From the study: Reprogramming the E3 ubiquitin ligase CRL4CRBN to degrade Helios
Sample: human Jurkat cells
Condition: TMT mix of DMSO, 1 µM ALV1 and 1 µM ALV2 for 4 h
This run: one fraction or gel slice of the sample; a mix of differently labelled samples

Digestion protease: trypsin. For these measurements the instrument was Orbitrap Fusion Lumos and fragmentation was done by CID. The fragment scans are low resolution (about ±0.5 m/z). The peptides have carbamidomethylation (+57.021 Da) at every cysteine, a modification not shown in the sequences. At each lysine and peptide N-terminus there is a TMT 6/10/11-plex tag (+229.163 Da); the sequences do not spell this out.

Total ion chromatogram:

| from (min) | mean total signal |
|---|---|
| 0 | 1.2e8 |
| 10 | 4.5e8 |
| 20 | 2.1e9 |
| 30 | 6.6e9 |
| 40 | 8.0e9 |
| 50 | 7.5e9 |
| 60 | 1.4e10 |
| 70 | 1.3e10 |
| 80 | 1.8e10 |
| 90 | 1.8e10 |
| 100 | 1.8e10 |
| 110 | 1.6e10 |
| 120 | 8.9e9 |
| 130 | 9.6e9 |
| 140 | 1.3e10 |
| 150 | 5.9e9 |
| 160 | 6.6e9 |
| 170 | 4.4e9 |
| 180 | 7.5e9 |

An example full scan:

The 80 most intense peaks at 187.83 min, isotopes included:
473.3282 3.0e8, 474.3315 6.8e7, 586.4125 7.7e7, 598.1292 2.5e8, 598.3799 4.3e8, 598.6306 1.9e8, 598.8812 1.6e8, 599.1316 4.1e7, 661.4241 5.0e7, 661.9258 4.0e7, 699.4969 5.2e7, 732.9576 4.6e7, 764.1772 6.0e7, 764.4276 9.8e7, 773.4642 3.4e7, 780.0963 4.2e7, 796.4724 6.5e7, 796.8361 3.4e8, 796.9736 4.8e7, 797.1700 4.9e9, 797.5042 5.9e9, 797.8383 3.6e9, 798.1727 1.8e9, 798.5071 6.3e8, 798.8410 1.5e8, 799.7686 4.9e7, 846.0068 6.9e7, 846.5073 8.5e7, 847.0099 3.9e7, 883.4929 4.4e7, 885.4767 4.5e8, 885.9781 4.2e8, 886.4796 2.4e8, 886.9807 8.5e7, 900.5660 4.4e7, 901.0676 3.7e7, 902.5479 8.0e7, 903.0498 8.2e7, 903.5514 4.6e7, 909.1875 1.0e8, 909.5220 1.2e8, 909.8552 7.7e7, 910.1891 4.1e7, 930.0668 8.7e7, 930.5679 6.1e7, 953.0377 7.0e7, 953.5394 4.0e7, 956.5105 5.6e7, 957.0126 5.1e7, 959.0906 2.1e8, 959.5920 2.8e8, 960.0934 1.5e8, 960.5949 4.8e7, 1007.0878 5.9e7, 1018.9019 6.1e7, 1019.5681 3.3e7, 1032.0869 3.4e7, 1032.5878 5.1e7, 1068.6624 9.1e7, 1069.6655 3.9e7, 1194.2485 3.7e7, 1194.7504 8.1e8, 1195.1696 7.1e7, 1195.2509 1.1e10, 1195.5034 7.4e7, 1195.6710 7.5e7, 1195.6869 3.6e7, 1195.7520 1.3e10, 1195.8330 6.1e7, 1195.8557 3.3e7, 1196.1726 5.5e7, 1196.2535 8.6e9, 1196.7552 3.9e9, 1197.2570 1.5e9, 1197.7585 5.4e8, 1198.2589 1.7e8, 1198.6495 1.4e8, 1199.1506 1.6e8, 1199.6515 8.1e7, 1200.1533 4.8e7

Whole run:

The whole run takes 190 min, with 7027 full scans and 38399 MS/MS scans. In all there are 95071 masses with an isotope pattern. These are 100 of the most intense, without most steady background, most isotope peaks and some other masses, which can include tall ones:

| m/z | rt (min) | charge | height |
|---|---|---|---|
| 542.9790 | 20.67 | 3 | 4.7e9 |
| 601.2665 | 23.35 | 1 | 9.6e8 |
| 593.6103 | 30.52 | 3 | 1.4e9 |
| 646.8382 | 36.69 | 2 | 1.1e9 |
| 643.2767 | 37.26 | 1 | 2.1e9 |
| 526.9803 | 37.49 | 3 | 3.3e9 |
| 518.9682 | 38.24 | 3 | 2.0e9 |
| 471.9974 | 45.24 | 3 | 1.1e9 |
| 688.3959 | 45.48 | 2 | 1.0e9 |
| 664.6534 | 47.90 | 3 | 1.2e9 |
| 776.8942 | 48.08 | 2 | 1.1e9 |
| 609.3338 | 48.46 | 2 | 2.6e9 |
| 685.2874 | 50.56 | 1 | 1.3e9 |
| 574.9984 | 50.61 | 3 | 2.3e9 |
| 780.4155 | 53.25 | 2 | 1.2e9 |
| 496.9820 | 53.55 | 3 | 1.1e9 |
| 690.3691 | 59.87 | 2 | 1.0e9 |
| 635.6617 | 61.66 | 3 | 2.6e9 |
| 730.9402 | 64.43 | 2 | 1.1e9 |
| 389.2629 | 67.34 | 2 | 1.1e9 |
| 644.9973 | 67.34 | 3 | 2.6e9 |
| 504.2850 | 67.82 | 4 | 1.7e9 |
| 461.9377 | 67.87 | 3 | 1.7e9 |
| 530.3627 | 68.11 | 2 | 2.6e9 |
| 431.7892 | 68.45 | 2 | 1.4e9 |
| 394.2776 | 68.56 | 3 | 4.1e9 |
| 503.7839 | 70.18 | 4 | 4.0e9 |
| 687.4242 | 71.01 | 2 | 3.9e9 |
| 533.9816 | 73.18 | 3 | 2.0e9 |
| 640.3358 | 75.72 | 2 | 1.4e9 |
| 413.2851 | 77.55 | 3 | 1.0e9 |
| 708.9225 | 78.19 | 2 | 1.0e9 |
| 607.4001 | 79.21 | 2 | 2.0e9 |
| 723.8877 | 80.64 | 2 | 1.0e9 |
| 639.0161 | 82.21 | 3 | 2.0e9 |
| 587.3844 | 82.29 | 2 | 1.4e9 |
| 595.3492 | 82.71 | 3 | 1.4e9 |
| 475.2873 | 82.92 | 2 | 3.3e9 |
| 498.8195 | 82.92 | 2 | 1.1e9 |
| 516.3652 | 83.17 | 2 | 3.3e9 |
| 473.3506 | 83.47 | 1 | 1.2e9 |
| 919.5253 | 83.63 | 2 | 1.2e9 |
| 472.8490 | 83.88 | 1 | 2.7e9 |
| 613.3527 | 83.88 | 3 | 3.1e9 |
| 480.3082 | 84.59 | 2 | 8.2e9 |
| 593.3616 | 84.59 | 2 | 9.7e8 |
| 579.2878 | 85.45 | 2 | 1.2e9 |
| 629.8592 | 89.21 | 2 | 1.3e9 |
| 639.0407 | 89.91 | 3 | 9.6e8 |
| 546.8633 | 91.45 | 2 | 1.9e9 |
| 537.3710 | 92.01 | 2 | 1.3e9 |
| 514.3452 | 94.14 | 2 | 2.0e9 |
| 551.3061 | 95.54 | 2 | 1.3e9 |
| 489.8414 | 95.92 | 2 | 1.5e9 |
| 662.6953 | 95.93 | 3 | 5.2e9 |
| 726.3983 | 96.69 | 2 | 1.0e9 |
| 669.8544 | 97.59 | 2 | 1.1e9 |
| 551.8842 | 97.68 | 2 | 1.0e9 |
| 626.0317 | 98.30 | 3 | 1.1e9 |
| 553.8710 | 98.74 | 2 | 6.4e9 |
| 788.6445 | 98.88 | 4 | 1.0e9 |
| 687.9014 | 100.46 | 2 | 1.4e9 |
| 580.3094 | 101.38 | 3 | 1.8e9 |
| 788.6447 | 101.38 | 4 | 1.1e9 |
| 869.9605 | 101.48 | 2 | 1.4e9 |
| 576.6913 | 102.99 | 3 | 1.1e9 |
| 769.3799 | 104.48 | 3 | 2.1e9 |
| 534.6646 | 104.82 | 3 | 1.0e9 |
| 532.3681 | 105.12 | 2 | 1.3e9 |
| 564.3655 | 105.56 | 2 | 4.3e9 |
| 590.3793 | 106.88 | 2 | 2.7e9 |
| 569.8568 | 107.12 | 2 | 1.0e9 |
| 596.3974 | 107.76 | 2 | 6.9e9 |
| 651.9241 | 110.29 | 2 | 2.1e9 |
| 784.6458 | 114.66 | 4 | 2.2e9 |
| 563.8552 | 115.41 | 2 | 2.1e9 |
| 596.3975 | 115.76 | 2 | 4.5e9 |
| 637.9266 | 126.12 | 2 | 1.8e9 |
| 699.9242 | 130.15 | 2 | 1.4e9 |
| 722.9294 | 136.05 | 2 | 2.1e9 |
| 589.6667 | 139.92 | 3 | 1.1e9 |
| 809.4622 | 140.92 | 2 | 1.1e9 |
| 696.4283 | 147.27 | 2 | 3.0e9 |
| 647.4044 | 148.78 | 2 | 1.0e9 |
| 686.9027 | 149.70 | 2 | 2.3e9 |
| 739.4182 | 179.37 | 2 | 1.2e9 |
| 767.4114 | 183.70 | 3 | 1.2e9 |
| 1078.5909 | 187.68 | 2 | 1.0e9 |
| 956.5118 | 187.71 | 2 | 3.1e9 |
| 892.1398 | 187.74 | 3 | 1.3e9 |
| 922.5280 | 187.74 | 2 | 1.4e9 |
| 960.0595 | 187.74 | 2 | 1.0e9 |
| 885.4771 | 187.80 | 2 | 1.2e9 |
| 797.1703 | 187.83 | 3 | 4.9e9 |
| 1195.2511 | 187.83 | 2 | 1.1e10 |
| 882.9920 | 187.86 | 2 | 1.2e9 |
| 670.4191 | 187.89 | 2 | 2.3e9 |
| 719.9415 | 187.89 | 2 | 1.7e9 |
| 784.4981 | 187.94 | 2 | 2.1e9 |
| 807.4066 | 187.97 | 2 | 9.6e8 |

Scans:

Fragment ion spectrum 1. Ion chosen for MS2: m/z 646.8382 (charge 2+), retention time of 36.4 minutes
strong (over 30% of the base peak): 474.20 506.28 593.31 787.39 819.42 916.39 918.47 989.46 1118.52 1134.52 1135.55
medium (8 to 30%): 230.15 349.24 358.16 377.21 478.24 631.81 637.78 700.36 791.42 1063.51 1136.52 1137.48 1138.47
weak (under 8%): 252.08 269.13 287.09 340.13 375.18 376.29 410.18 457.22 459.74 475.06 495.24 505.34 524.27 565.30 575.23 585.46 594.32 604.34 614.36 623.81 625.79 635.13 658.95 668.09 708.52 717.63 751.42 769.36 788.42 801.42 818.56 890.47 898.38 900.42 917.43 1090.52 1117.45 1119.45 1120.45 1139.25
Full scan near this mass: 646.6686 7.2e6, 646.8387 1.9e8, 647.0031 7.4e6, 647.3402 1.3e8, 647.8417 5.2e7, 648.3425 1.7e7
Peaks accounted for:
287.09,y2-NH3
349.24,a1
358.16,y3-NH3
375.18,y3
377.21,b1
457.22,y4-NH3
474.20,y4
475.06,y4 M+1
478.24,a2
506.28,b2
565.30,a3
575.23,b3-H2O
593.31,b3
594.32,b3 M+1
637.78,p-H2O^2+
700.36,y6
769.36,y7-H2O
787.39,y7
788.42,y7 M+1
791.42,a5
801.42,b5-H2O
819.42,b5
890.47,a6
898.38,y8-H2O
900.42,b6-H2O
916.39,y8
917.43,y8 M+1
918.47,b6
989.46,b7
1090.52,a8
1118.52,b8
1119.45,b8 M+1
Peptide call: FESPEVAER (99%)
From: Heterogeneous nuclear ribonucleoprotein M (HNRNPM, P52272)

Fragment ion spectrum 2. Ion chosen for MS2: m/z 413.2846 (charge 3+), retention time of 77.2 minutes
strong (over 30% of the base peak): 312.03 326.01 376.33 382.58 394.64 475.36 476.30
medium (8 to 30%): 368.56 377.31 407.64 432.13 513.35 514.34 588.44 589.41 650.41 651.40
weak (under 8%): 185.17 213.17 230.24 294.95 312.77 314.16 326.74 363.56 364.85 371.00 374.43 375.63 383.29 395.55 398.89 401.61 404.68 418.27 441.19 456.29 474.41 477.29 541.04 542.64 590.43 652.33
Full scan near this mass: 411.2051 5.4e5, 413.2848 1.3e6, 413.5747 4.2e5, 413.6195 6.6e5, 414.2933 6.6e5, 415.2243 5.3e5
Peaks accounted for:
294.95,y3^2+
326.01,b4^2+
376.33,y1
377.31,y1 M+1
382.58,b5^2+
407.64,p-H2O^3+
432.13,b6^2+
475.36,y2
513.35,b3
588.44,y3
650.41,b4
Peptide call: LLGHLVK (95%)
From: Aspartate--tRNA ligase, cytoplasmic (DARS1, P14868)

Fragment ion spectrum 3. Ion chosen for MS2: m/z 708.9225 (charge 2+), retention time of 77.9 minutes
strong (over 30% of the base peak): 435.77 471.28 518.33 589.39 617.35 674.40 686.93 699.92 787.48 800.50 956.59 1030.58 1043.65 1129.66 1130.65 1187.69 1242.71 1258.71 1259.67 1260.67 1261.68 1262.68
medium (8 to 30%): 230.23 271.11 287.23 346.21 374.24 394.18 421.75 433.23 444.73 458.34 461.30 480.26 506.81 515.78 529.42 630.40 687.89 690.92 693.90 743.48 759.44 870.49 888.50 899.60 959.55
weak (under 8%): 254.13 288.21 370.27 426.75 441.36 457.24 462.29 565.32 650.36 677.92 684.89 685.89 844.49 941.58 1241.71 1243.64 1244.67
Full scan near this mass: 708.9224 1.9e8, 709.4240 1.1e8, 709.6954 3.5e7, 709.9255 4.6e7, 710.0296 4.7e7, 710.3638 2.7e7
Peaks accounted for:
271.11,y2-NH3
287.23,b1
288.21,y2
346.21,a2
370.27,y3-NH3
374.24,b2
433.23,a3
458.34,y4
461.30,b3
462.29,b3 M+1
518.33,b4
529.42,y5
589.39,a5
617.35,b5
630.40,y6
674.40,b6
699.92,p-H2O^2+
743.48,y7
759.44,a7
787.48,b7
800.50,y8
870.49,b8-H2O
888.50,b8
899.60,y9
941.58,b9-H2O
956.59,y10
959.55,b9
1030.58,b10
1043.65,y11
1129.66,b11
1130.65,y12
1242.71,b12
1243.64,b12 M+1
Peptide call: GSSGVGLTAAVLR (99%)
From: DNA replication licensing factor MCM7 (MCM7, P33993)

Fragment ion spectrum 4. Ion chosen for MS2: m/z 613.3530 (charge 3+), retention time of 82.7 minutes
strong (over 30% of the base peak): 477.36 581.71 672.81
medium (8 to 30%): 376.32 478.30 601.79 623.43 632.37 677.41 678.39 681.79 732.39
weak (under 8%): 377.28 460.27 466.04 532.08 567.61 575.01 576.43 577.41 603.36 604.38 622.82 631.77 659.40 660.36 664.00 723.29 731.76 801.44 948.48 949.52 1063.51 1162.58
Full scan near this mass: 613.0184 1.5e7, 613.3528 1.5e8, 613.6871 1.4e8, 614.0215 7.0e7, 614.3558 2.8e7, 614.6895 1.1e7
Peaks accounted for:
376.32,y1
377.28,y1 M+1
466.04,b8-H2O^2+
477.36,y2
478.30,y2 M+1
532.08,b9^2+
576.43,y3
577.41,y3 M+1
581.71,b10^2+
603.36,b5
604.38,b5 M+1
622.82,b11-H2O^2+
631.77,b11^2+
677.41,y4
678.39,y4 M+1
681.79,b12^2+
732.39,b13^2+
801.44,b7
948.48,b8
Peptide call: STGGAPTFNVTVTK (99%)
From: Profilin-1 (PFN1, P07737)

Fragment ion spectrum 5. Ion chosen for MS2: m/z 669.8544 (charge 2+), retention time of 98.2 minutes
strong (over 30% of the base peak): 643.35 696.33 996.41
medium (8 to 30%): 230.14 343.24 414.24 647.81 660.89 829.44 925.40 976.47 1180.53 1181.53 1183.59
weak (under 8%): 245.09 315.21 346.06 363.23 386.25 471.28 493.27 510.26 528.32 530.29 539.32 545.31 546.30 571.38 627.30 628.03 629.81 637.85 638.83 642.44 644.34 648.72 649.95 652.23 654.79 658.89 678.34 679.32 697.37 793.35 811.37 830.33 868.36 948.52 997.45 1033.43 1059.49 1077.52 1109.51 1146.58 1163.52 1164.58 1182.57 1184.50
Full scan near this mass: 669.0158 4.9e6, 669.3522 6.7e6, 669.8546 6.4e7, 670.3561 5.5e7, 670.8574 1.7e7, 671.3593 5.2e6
Peaks accounted for:
315.21,a1
343.24,b1
346.06,y3-NH3
363.23,y3
386.25,a2
414.24,b2
510.26,y4
643.35,b5
644.34,b5 M+1
660.89,p-H2O^2+
678.34,y5-H2O
696.33,y5
697.37,y5 M+1
829.44,b6
830.33,b6 M+1
925.40,y8
976.47,b7
996.41,y9
997.45,y9 M+1
1077.52,b8
1164.58,b9
Peptide call: LAGGDWFTSR (99%)
From: Serine/threonine-protein phosphatase 2A 65 kDa regulatory subunit A alpha isoform (PPP2R1A, P30153)

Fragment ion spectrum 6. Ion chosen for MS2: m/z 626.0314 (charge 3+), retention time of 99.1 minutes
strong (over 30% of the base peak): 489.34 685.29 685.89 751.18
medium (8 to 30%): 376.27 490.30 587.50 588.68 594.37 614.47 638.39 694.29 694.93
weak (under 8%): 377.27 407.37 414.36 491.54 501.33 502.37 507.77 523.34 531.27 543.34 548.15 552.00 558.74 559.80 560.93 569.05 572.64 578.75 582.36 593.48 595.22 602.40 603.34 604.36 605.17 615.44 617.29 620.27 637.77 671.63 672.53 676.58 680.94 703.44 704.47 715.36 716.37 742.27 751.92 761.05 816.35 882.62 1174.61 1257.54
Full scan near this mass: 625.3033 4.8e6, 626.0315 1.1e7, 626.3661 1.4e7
Peaks accounted for:
376.27,y1
377.27,y1 M+1
489.34,y2
490.30,y2 M+1
531.27,y8^2+
552.00,b9^2+
587.50,b10^2+
685.29,b12-H2O^2+
694.29,b12^2+
703.44,y4
715.36,b5
716.37,b5 M+1
751.18,b13^2+
Peptide call: GDVTITNDGATILK (98%)
From: T-complex protein 1 subunit alpha (TCP1, P17987) (or a close relative)

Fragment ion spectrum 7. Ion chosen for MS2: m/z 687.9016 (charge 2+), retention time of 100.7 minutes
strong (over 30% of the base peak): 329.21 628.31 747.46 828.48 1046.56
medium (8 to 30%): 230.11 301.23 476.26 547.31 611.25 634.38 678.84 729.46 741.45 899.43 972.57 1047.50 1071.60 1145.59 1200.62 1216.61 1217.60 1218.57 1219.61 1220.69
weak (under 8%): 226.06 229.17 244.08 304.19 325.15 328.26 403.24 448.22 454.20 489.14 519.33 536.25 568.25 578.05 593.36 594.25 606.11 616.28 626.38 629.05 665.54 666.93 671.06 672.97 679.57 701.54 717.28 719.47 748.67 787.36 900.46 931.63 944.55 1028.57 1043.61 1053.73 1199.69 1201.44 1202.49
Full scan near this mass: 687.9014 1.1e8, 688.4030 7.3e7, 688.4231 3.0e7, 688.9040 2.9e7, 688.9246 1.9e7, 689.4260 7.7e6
Peaks accounted for:
301.23,a1
329.21,b1
403.24,y3
448.22,a2
476.26,b2
519.33,a3
547.31,b3
611.25,y5-NH3
616.28,b4-H2O
628.31,y5
634.38,b4
678.84,p-H2O^2+
719.47,a5
729.46,b5-H2O
741.45,y6
747.46,b5
828.48,y7
899.43,y8
900.46,y8 M+1
972.57,b7
1028.57,y9-H2O
1046.56,y9
1047.50,y9 M+1
1071.60,b8
1200.62,b9
1201.44,b9 M+1
Peptide call: VFASLPQVER (99%)
From: WD repeat-containing protein 1 (WDR1, O75083)

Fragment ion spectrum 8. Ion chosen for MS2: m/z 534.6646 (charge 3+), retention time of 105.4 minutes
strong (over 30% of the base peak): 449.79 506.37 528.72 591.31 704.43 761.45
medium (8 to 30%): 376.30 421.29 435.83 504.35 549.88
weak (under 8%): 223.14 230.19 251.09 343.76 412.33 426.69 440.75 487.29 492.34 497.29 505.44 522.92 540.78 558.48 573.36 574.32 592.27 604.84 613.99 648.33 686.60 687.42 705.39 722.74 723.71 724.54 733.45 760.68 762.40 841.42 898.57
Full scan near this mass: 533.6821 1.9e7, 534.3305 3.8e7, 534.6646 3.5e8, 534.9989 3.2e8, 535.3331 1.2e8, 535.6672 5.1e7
Peaks accounted for:
376.30,y1
412.33,y5-H2O^2+
421.29,y5^2+
440.75,b6-H2O^2+
449.79,b6^2+
487.29,y2-NH3
504.35,y2
505.44,y2 M+1
506.37,y7^2+ or b7^2+
528.72,p-H2O^3+
540.78,b8-H2O^2+
549.88,b8^2+
591.31,y3 or b3
604.84,b9-H2O^2+
613.99,b9^2+
648.33,b4
704.43,y4
705.39,y4 M+1
761.45,b5
762.40,b5 M+1
898.57,b6
Peptide call: TLFGLHLSQK (99%)
From: Bifunctional purine biosynthesis protein ATIC (ATIC, P31939)

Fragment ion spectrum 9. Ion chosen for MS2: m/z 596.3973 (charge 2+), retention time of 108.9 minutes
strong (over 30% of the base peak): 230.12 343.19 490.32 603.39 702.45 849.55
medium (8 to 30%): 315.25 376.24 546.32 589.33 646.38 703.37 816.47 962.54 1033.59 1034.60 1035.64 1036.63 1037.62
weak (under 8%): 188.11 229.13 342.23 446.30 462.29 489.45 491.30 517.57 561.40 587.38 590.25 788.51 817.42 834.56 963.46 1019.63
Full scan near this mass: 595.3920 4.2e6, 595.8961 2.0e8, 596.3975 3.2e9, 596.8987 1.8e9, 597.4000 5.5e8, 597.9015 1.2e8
Peaks accounted for:
315.25,a1
343.19,b1
376.24,y1
462.29,a2
489.45,y2
490.32,b2
491.30,b2 M+1
546.32,y3
561.40,a3
587.38,p-H2O^2+
589.33,b3
590.25,b3 M+1
603.39,y4
646.38,b4
702.45,y5
788.51,a6
816.47,b6
817.42,b6 M+1
849.55,y6
Peptide call: LFVGGIK (40%) / IFVGGIK (30%) / LFVGGLK (30%)
Mass alone cannot separate the I and L versions.
From: Heterogeneous nuclear ribonucleoprotein A1 (HNRNPA1, P09651) (or a close relative)

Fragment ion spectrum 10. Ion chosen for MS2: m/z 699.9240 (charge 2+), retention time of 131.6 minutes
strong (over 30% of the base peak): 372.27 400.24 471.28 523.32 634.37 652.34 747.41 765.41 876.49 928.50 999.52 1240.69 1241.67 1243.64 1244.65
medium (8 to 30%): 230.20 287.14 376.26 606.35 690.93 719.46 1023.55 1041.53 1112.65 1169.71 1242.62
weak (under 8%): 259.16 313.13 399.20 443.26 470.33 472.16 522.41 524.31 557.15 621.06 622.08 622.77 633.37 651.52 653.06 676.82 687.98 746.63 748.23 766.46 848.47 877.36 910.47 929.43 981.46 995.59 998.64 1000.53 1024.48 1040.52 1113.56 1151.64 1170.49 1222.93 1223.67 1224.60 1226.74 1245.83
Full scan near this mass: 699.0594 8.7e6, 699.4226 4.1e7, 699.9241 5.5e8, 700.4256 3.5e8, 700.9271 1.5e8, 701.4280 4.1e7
Peaks accounted for:
259.16,a1
287.14,b1
372.27,a2
376.26,y1
400.24,b2
443.26,a3
471.28,b3
472.16,b3 M+1
523.32,y2
524.31,y2 M+1
606.35,a4
634.37,b4
652.34,y3
690.93,p-H2O^2+
719.46,a5
747.41,b5
748.23,b5 M+1
765.41,y4
766.46,y4 M+1
848.47,a6
876.49,b6
877.36,b6 M+1
910.47,y5-H2O
928.50,y5
929.43,y5 M+1
995.59,a7
999.52,y6
1000.53,y6 M+1
1023.55,b7
1024.48,b7 M+1
1112.65,y7
1113.56,y7 M+1
Peptide call: GIAYIEFK (99%)
From: Nucleolin (NCL, P19338)

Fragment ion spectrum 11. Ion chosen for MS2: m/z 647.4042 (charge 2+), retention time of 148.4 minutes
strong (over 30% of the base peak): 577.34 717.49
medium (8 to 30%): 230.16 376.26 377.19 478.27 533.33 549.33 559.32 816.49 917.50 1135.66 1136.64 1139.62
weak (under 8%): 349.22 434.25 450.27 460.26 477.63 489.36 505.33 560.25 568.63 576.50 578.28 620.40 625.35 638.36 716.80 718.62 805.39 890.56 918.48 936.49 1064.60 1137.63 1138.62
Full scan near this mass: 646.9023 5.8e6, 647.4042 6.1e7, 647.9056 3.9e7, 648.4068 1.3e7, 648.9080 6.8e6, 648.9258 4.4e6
Peaks accounted for:
349.22,a1
376.26,y1
377.19,b1
450.27,a2
460.26,b2-H2O
478.27,b2
489.36,y2
549.33,a3
559.32,b3-H2O
560.25,b3-H2O M+1
577.34,b3
578.28,b3 M+1
620.40,y3
638.36,p-H2O^2+
717.49,y4
718.62,y4 M+1
805.39,b5
816.49,y5
917.50,y6
918.48,b6
Peptide call: FTVPMLK (99%)
From: X-ray repair cross-complementing protein 6 (XRCC6, P12956)

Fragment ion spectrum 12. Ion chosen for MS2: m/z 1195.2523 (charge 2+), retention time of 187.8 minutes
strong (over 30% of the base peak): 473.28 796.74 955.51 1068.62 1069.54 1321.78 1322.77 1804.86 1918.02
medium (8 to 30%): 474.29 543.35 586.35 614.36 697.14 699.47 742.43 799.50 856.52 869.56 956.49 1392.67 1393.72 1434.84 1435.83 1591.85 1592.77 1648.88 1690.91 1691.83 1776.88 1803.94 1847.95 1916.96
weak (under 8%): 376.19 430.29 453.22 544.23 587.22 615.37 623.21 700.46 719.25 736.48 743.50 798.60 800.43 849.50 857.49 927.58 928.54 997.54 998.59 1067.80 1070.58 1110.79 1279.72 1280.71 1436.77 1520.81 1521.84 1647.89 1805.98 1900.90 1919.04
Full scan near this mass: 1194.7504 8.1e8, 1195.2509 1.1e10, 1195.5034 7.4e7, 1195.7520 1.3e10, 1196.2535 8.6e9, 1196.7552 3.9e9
Peaks accounted for:
376.19,y1
430.29,b2
473.28,y2
474.29,y2 M+1
543.35,b3
544.23,b3 M+1
586.35,y3
587.22,y3 M+1
614.36,b4
615.37,b4 M+1
699.47,y4
700.46,y4 M+1
742.43,b5
743.50,b5 M+1
798.60,y5
799.50,b6
800.43,b6 M+1
856.52,b7
857.49,b7 M+1
869.56,y6
927.58,a8
955.51,b8
956.49,b8 M+1
997.54,y7
998.59,y7 M+1
1068.62,b9
1110.79,y8
1279.72,b11
1321.78,y10
1322.77,y10 M+1
1392.67,b12
1434.84,y11
1520.81,b13
1521.84,b13 M+1
1591.85,b14
1592.77,b14 M+1
1647.89,y14
1690.91,b15
1803.94,b16
Peptide call: VTIAQGGVLPNIQAVLLPK (99%)
From: Histone H2A type 1-B/E (H2AC4, P04908) (or a close relative)

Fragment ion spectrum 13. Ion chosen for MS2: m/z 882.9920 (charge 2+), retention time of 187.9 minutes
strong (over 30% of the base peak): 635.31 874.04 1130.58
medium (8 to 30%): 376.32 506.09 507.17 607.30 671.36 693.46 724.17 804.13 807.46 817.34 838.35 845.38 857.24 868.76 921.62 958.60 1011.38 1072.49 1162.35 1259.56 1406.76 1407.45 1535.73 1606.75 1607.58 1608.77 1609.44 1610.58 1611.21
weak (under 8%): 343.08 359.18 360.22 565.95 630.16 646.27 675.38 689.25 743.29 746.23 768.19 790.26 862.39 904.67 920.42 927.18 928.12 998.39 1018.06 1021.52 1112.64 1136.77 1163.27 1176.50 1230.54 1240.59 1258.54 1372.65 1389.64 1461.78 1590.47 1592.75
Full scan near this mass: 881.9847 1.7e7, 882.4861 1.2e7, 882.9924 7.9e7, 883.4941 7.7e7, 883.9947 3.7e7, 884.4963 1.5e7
Peaks accounted for:
376.32,y1
506.09,b2
507.17,y2
565.95,y7^2+
607.30,a3
635.31,b3
675.38,y3-H2O
693.46,y3
790.26,y4-NH3
807.46,y4
817.34,a5
845.38,b5
874.04,p-H2O^2+
920.42,y5
958.60,b6
1072.49,b7
1112.64,y7-H2O
1130.58,y7
1230.54,a8
1240.59,b8-H2O
1258.54,b8
1259.56,y8
1372.65,b9-NH3
1406.76,y9
Peptide call: EFEPLLNWMK (99%)
From: Endoplasmin (HSP90B1, P14625)

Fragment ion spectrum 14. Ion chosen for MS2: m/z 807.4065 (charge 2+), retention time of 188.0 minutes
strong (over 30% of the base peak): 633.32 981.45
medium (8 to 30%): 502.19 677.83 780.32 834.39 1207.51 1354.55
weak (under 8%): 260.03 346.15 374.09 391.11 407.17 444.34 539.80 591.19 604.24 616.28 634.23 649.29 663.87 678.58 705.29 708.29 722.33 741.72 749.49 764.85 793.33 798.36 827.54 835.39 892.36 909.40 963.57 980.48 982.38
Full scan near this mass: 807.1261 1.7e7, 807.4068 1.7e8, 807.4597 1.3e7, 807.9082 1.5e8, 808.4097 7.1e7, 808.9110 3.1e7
Peaks accounted for:
260.03,y2
407.17,y3
616.28,y5-NH3
633.32,y5
634.23,y5 M+1
705.29,b4
780.32,y6
798.36,p-H2O^2+
834.39,b5
835.39,b5 M+1
981.45,b6
982.38,b6 M+1
1207.51,b8
1354.55,b9
Peptide call: DVNFEFPEFQL (99%)
From: Small ribosomal subunit protein eS7 (RPS7, P62081)

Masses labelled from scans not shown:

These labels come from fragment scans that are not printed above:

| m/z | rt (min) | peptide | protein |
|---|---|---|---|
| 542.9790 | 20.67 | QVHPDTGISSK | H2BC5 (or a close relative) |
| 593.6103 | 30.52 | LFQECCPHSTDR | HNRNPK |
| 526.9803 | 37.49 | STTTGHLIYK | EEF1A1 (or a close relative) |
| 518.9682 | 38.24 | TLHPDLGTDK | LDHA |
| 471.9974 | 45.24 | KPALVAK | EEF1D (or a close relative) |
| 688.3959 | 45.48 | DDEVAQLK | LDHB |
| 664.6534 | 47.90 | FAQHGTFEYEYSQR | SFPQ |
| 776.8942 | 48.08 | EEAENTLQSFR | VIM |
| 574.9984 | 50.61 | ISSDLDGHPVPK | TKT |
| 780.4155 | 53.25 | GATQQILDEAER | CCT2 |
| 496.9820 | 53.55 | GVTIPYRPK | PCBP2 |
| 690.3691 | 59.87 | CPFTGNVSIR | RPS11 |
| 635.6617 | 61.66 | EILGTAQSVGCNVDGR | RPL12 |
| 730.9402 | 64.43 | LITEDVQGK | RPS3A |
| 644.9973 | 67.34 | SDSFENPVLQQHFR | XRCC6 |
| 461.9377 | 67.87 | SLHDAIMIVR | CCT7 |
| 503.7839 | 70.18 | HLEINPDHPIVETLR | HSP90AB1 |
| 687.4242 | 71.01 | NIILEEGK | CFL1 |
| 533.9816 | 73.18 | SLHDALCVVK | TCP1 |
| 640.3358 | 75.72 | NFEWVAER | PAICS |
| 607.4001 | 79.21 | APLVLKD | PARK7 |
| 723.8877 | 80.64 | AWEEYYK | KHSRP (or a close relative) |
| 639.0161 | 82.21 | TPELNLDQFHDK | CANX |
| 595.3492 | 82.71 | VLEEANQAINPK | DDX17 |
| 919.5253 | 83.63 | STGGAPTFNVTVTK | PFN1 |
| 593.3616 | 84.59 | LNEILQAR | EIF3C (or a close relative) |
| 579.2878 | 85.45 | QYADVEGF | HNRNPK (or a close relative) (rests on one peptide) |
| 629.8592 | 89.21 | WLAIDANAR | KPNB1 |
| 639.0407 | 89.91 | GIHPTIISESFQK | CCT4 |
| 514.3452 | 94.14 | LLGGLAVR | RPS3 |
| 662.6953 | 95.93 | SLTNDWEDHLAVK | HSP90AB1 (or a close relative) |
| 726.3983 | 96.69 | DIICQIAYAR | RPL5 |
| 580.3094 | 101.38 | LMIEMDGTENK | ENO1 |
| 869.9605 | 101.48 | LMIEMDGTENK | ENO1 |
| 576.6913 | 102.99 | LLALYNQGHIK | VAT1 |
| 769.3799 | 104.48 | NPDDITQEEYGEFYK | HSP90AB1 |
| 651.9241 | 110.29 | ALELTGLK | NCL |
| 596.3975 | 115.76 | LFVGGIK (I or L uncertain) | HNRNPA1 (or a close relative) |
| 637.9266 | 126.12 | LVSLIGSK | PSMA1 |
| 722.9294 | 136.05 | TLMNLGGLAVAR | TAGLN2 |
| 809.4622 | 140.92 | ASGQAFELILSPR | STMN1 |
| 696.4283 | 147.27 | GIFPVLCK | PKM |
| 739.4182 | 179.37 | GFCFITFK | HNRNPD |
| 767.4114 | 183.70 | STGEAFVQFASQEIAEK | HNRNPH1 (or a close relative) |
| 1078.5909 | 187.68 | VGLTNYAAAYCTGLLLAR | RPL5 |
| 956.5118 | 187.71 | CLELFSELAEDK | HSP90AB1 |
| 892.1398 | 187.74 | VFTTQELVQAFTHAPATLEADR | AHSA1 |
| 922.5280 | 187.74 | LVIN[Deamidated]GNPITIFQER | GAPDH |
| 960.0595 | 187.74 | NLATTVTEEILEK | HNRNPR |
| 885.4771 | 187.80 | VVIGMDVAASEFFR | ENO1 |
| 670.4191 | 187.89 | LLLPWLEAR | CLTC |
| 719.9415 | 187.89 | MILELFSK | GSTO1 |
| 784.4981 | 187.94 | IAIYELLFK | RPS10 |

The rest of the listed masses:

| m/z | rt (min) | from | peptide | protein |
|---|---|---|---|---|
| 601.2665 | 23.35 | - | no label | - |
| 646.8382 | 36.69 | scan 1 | FESPEVAER | HNRNPM |
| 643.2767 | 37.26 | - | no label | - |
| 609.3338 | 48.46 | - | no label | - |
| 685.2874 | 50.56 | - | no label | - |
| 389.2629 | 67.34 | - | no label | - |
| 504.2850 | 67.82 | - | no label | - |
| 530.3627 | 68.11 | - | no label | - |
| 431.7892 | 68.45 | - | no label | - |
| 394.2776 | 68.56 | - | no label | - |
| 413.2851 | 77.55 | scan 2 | LLGHLVK | DARS1 |
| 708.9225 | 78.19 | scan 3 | GSSGVGLTAAVLR | MCM7 |
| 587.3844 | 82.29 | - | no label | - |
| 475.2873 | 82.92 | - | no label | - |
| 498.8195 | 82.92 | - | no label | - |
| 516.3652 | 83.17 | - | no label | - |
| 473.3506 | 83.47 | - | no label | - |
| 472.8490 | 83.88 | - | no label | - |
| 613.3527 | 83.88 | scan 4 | STGGAPTFNVTVTK | PFN1 |
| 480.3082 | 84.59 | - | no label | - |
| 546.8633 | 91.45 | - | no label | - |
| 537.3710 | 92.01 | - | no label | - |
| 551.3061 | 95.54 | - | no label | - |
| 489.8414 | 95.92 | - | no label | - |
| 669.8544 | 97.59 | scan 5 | LAGGDWFTSR | PPP2R1A |
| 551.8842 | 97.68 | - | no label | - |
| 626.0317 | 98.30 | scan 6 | GDVTITNDGATILK | TCP1 (or a close relative) |
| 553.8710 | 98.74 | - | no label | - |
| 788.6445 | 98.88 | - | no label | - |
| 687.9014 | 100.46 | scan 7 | VFASLPQVER | WDR1 |
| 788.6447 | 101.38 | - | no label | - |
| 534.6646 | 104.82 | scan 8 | TLFGLHLSQK | ATIC |
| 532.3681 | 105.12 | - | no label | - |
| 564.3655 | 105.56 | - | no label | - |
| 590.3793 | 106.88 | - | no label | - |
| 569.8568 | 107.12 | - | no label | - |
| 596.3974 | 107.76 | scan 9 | LFVGGIK (I or L uncertain) | HNRNPA1 (or a close relative) |
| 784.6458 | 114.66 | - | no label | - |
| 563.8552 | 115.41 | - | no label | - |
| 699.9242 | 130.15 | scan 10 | GIAYIEFK | NCL |
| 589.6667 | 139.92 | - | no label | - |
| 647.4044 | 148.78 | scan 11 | FTVPMLK | XRCC6 |
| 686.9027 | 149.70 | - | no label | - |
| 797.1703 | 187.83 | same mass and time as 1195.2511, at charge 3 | VTIAQGGVLPNIQAVLLPK | H2AC4 (or a close relative) |
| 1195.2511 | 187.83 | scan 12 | VTIAQGGVLPNIQAVLLPK | H2AC4 (or a close relative) |
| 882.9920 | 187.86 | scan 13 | EFEPLLNWMK | HSP90B1 |
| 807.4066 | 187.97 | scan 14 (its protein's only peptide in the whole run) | DVNFEFPEFQL | RPS7 (rests on one peptide) |

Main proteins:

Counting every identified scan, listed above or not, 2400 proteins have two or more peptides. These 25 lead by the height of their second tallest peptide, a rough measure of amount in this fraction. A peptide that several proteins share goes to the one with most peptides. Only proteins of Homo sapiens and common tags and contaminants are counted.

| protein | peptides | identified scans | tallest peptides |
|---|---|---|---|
| Heat shock protein HSP 90-beta (HSP90AB1, P08238) | 31 | 90 | 5.2e9 4.0e9 3.1e9 |
| Peroxiredoxin-1 (PRDX1, Q06830) | 6 | 37 | 3.6e9 1.6e9 3.4e7 |
| Nucleolin (NCL, P19338) | 11 | 28 | 2.1e9 1.4e9 3.1e8 |
| Alpha-enolase (ENO1, P06733) | 16 | 89 | 1.8e9 1.2e9 8.3e7 |
| Heterogeneous nuclear ribonucleoprotein H (HNRNPH1, P31943) | 9 | 46 | 1.6e9 1.2e9 3.0e8 |
| T-complex protein 1 subunit alpha (TCP1, P17987) | 8 | 16 | 2.0e9 1.1e9 5.1e8 |
| X-ray repair cross-complementing protein 6 (XRCC6, P12956) | 8 | 27 | 2.6e9 1.0e9 3.9e8 |
| Large ribosomal subunit protein uL18 (RPL5, P46777) | 8 | 20 | 1.0e9 1.0e9 4.8e8 |
| Y-box-binding protein 1 (YBX1, P67809) | 7 | 13 | 1.8e9 9.5e8 7.0e8 |
| Vimentin (VIM, P08670) | 10 | 40 | 1.1e9 8.3e8 3.7e8 |
| Matrin-3 (MATR3, P43243) | 7 | 12 | 9.3e8 8.3e8 2.1e7 |
| Actin, cytoplasmic 1 (ACTB, P60709) | 25 | 139 | 2.5e9 8.1e8 2.6e8 |
| ATP synthase F(1) complex subunit alpha, mitochondrial (ATP5F1A, P25705) | 5 | 8 | 1.4e9 8.0e8 3.3e7 |
| Plastin-2 (LCP1, P13796) | 17 | 37 | 7.8e8 7.3e8 1.7e8 |
| Bifunctional phosphoribosylaminoimidazole carboxylase/phosphoribosylaminoimidazole succinocarboxamide synthetase (PAICS, P22234) | 9 | 25 | 1.4e9 7.3e8 2.0e8 |
| Parkinson disease protein 7 (PARK7, Q99497) | 4 | 6 | 2.0e9 7.3e8 8.8e7 |
| Profilin-1 (PFN1, P07737) | 7 | 39 | 3.1e9 6.9e8 3.8e8 |
| ADP/ATP translocase 3 (SLC25A6, P12236) (or a close relative) | 4 | 6 | 9.8e8 6.8e8 2.2e7 |
| Endoplasmin (HSP90B1, P14625) | 8 | 22 | 1.2e9 6.4e8 1.3e8 |
| Bifunctional purine biosynthesis protein ATIC (ATIC, P31939) | 8 | 14 | 1.0e9 6.3e8 2.0e7 |
| Elongation factor 2 (EEF2, P13639) | 12 | 40 | 7.4e8 6.1e8 3.7e8 |
| Heterogeneous nuclear ribonucleoprotein R (HNRNPR, O43390) | 6 | 10 | 1.0e9 6.1e8 7.8e7 |
| T-complex protein 1 subunit theta (CCT8, P50990) | 11 | 38 | 1.5e9 5.8e8 6.5e7 |
| Poly(rC)-binding protein 2 (PCBP2, Q15366) | 7 | 15 | 1.1e9 5.6e8 1.5e7 |
| Tubulin beta-4B chain (TUBB4B, P68371) (or a close relative) | 25 | 88 | 6.2e8 5.5e8 5.3e8 |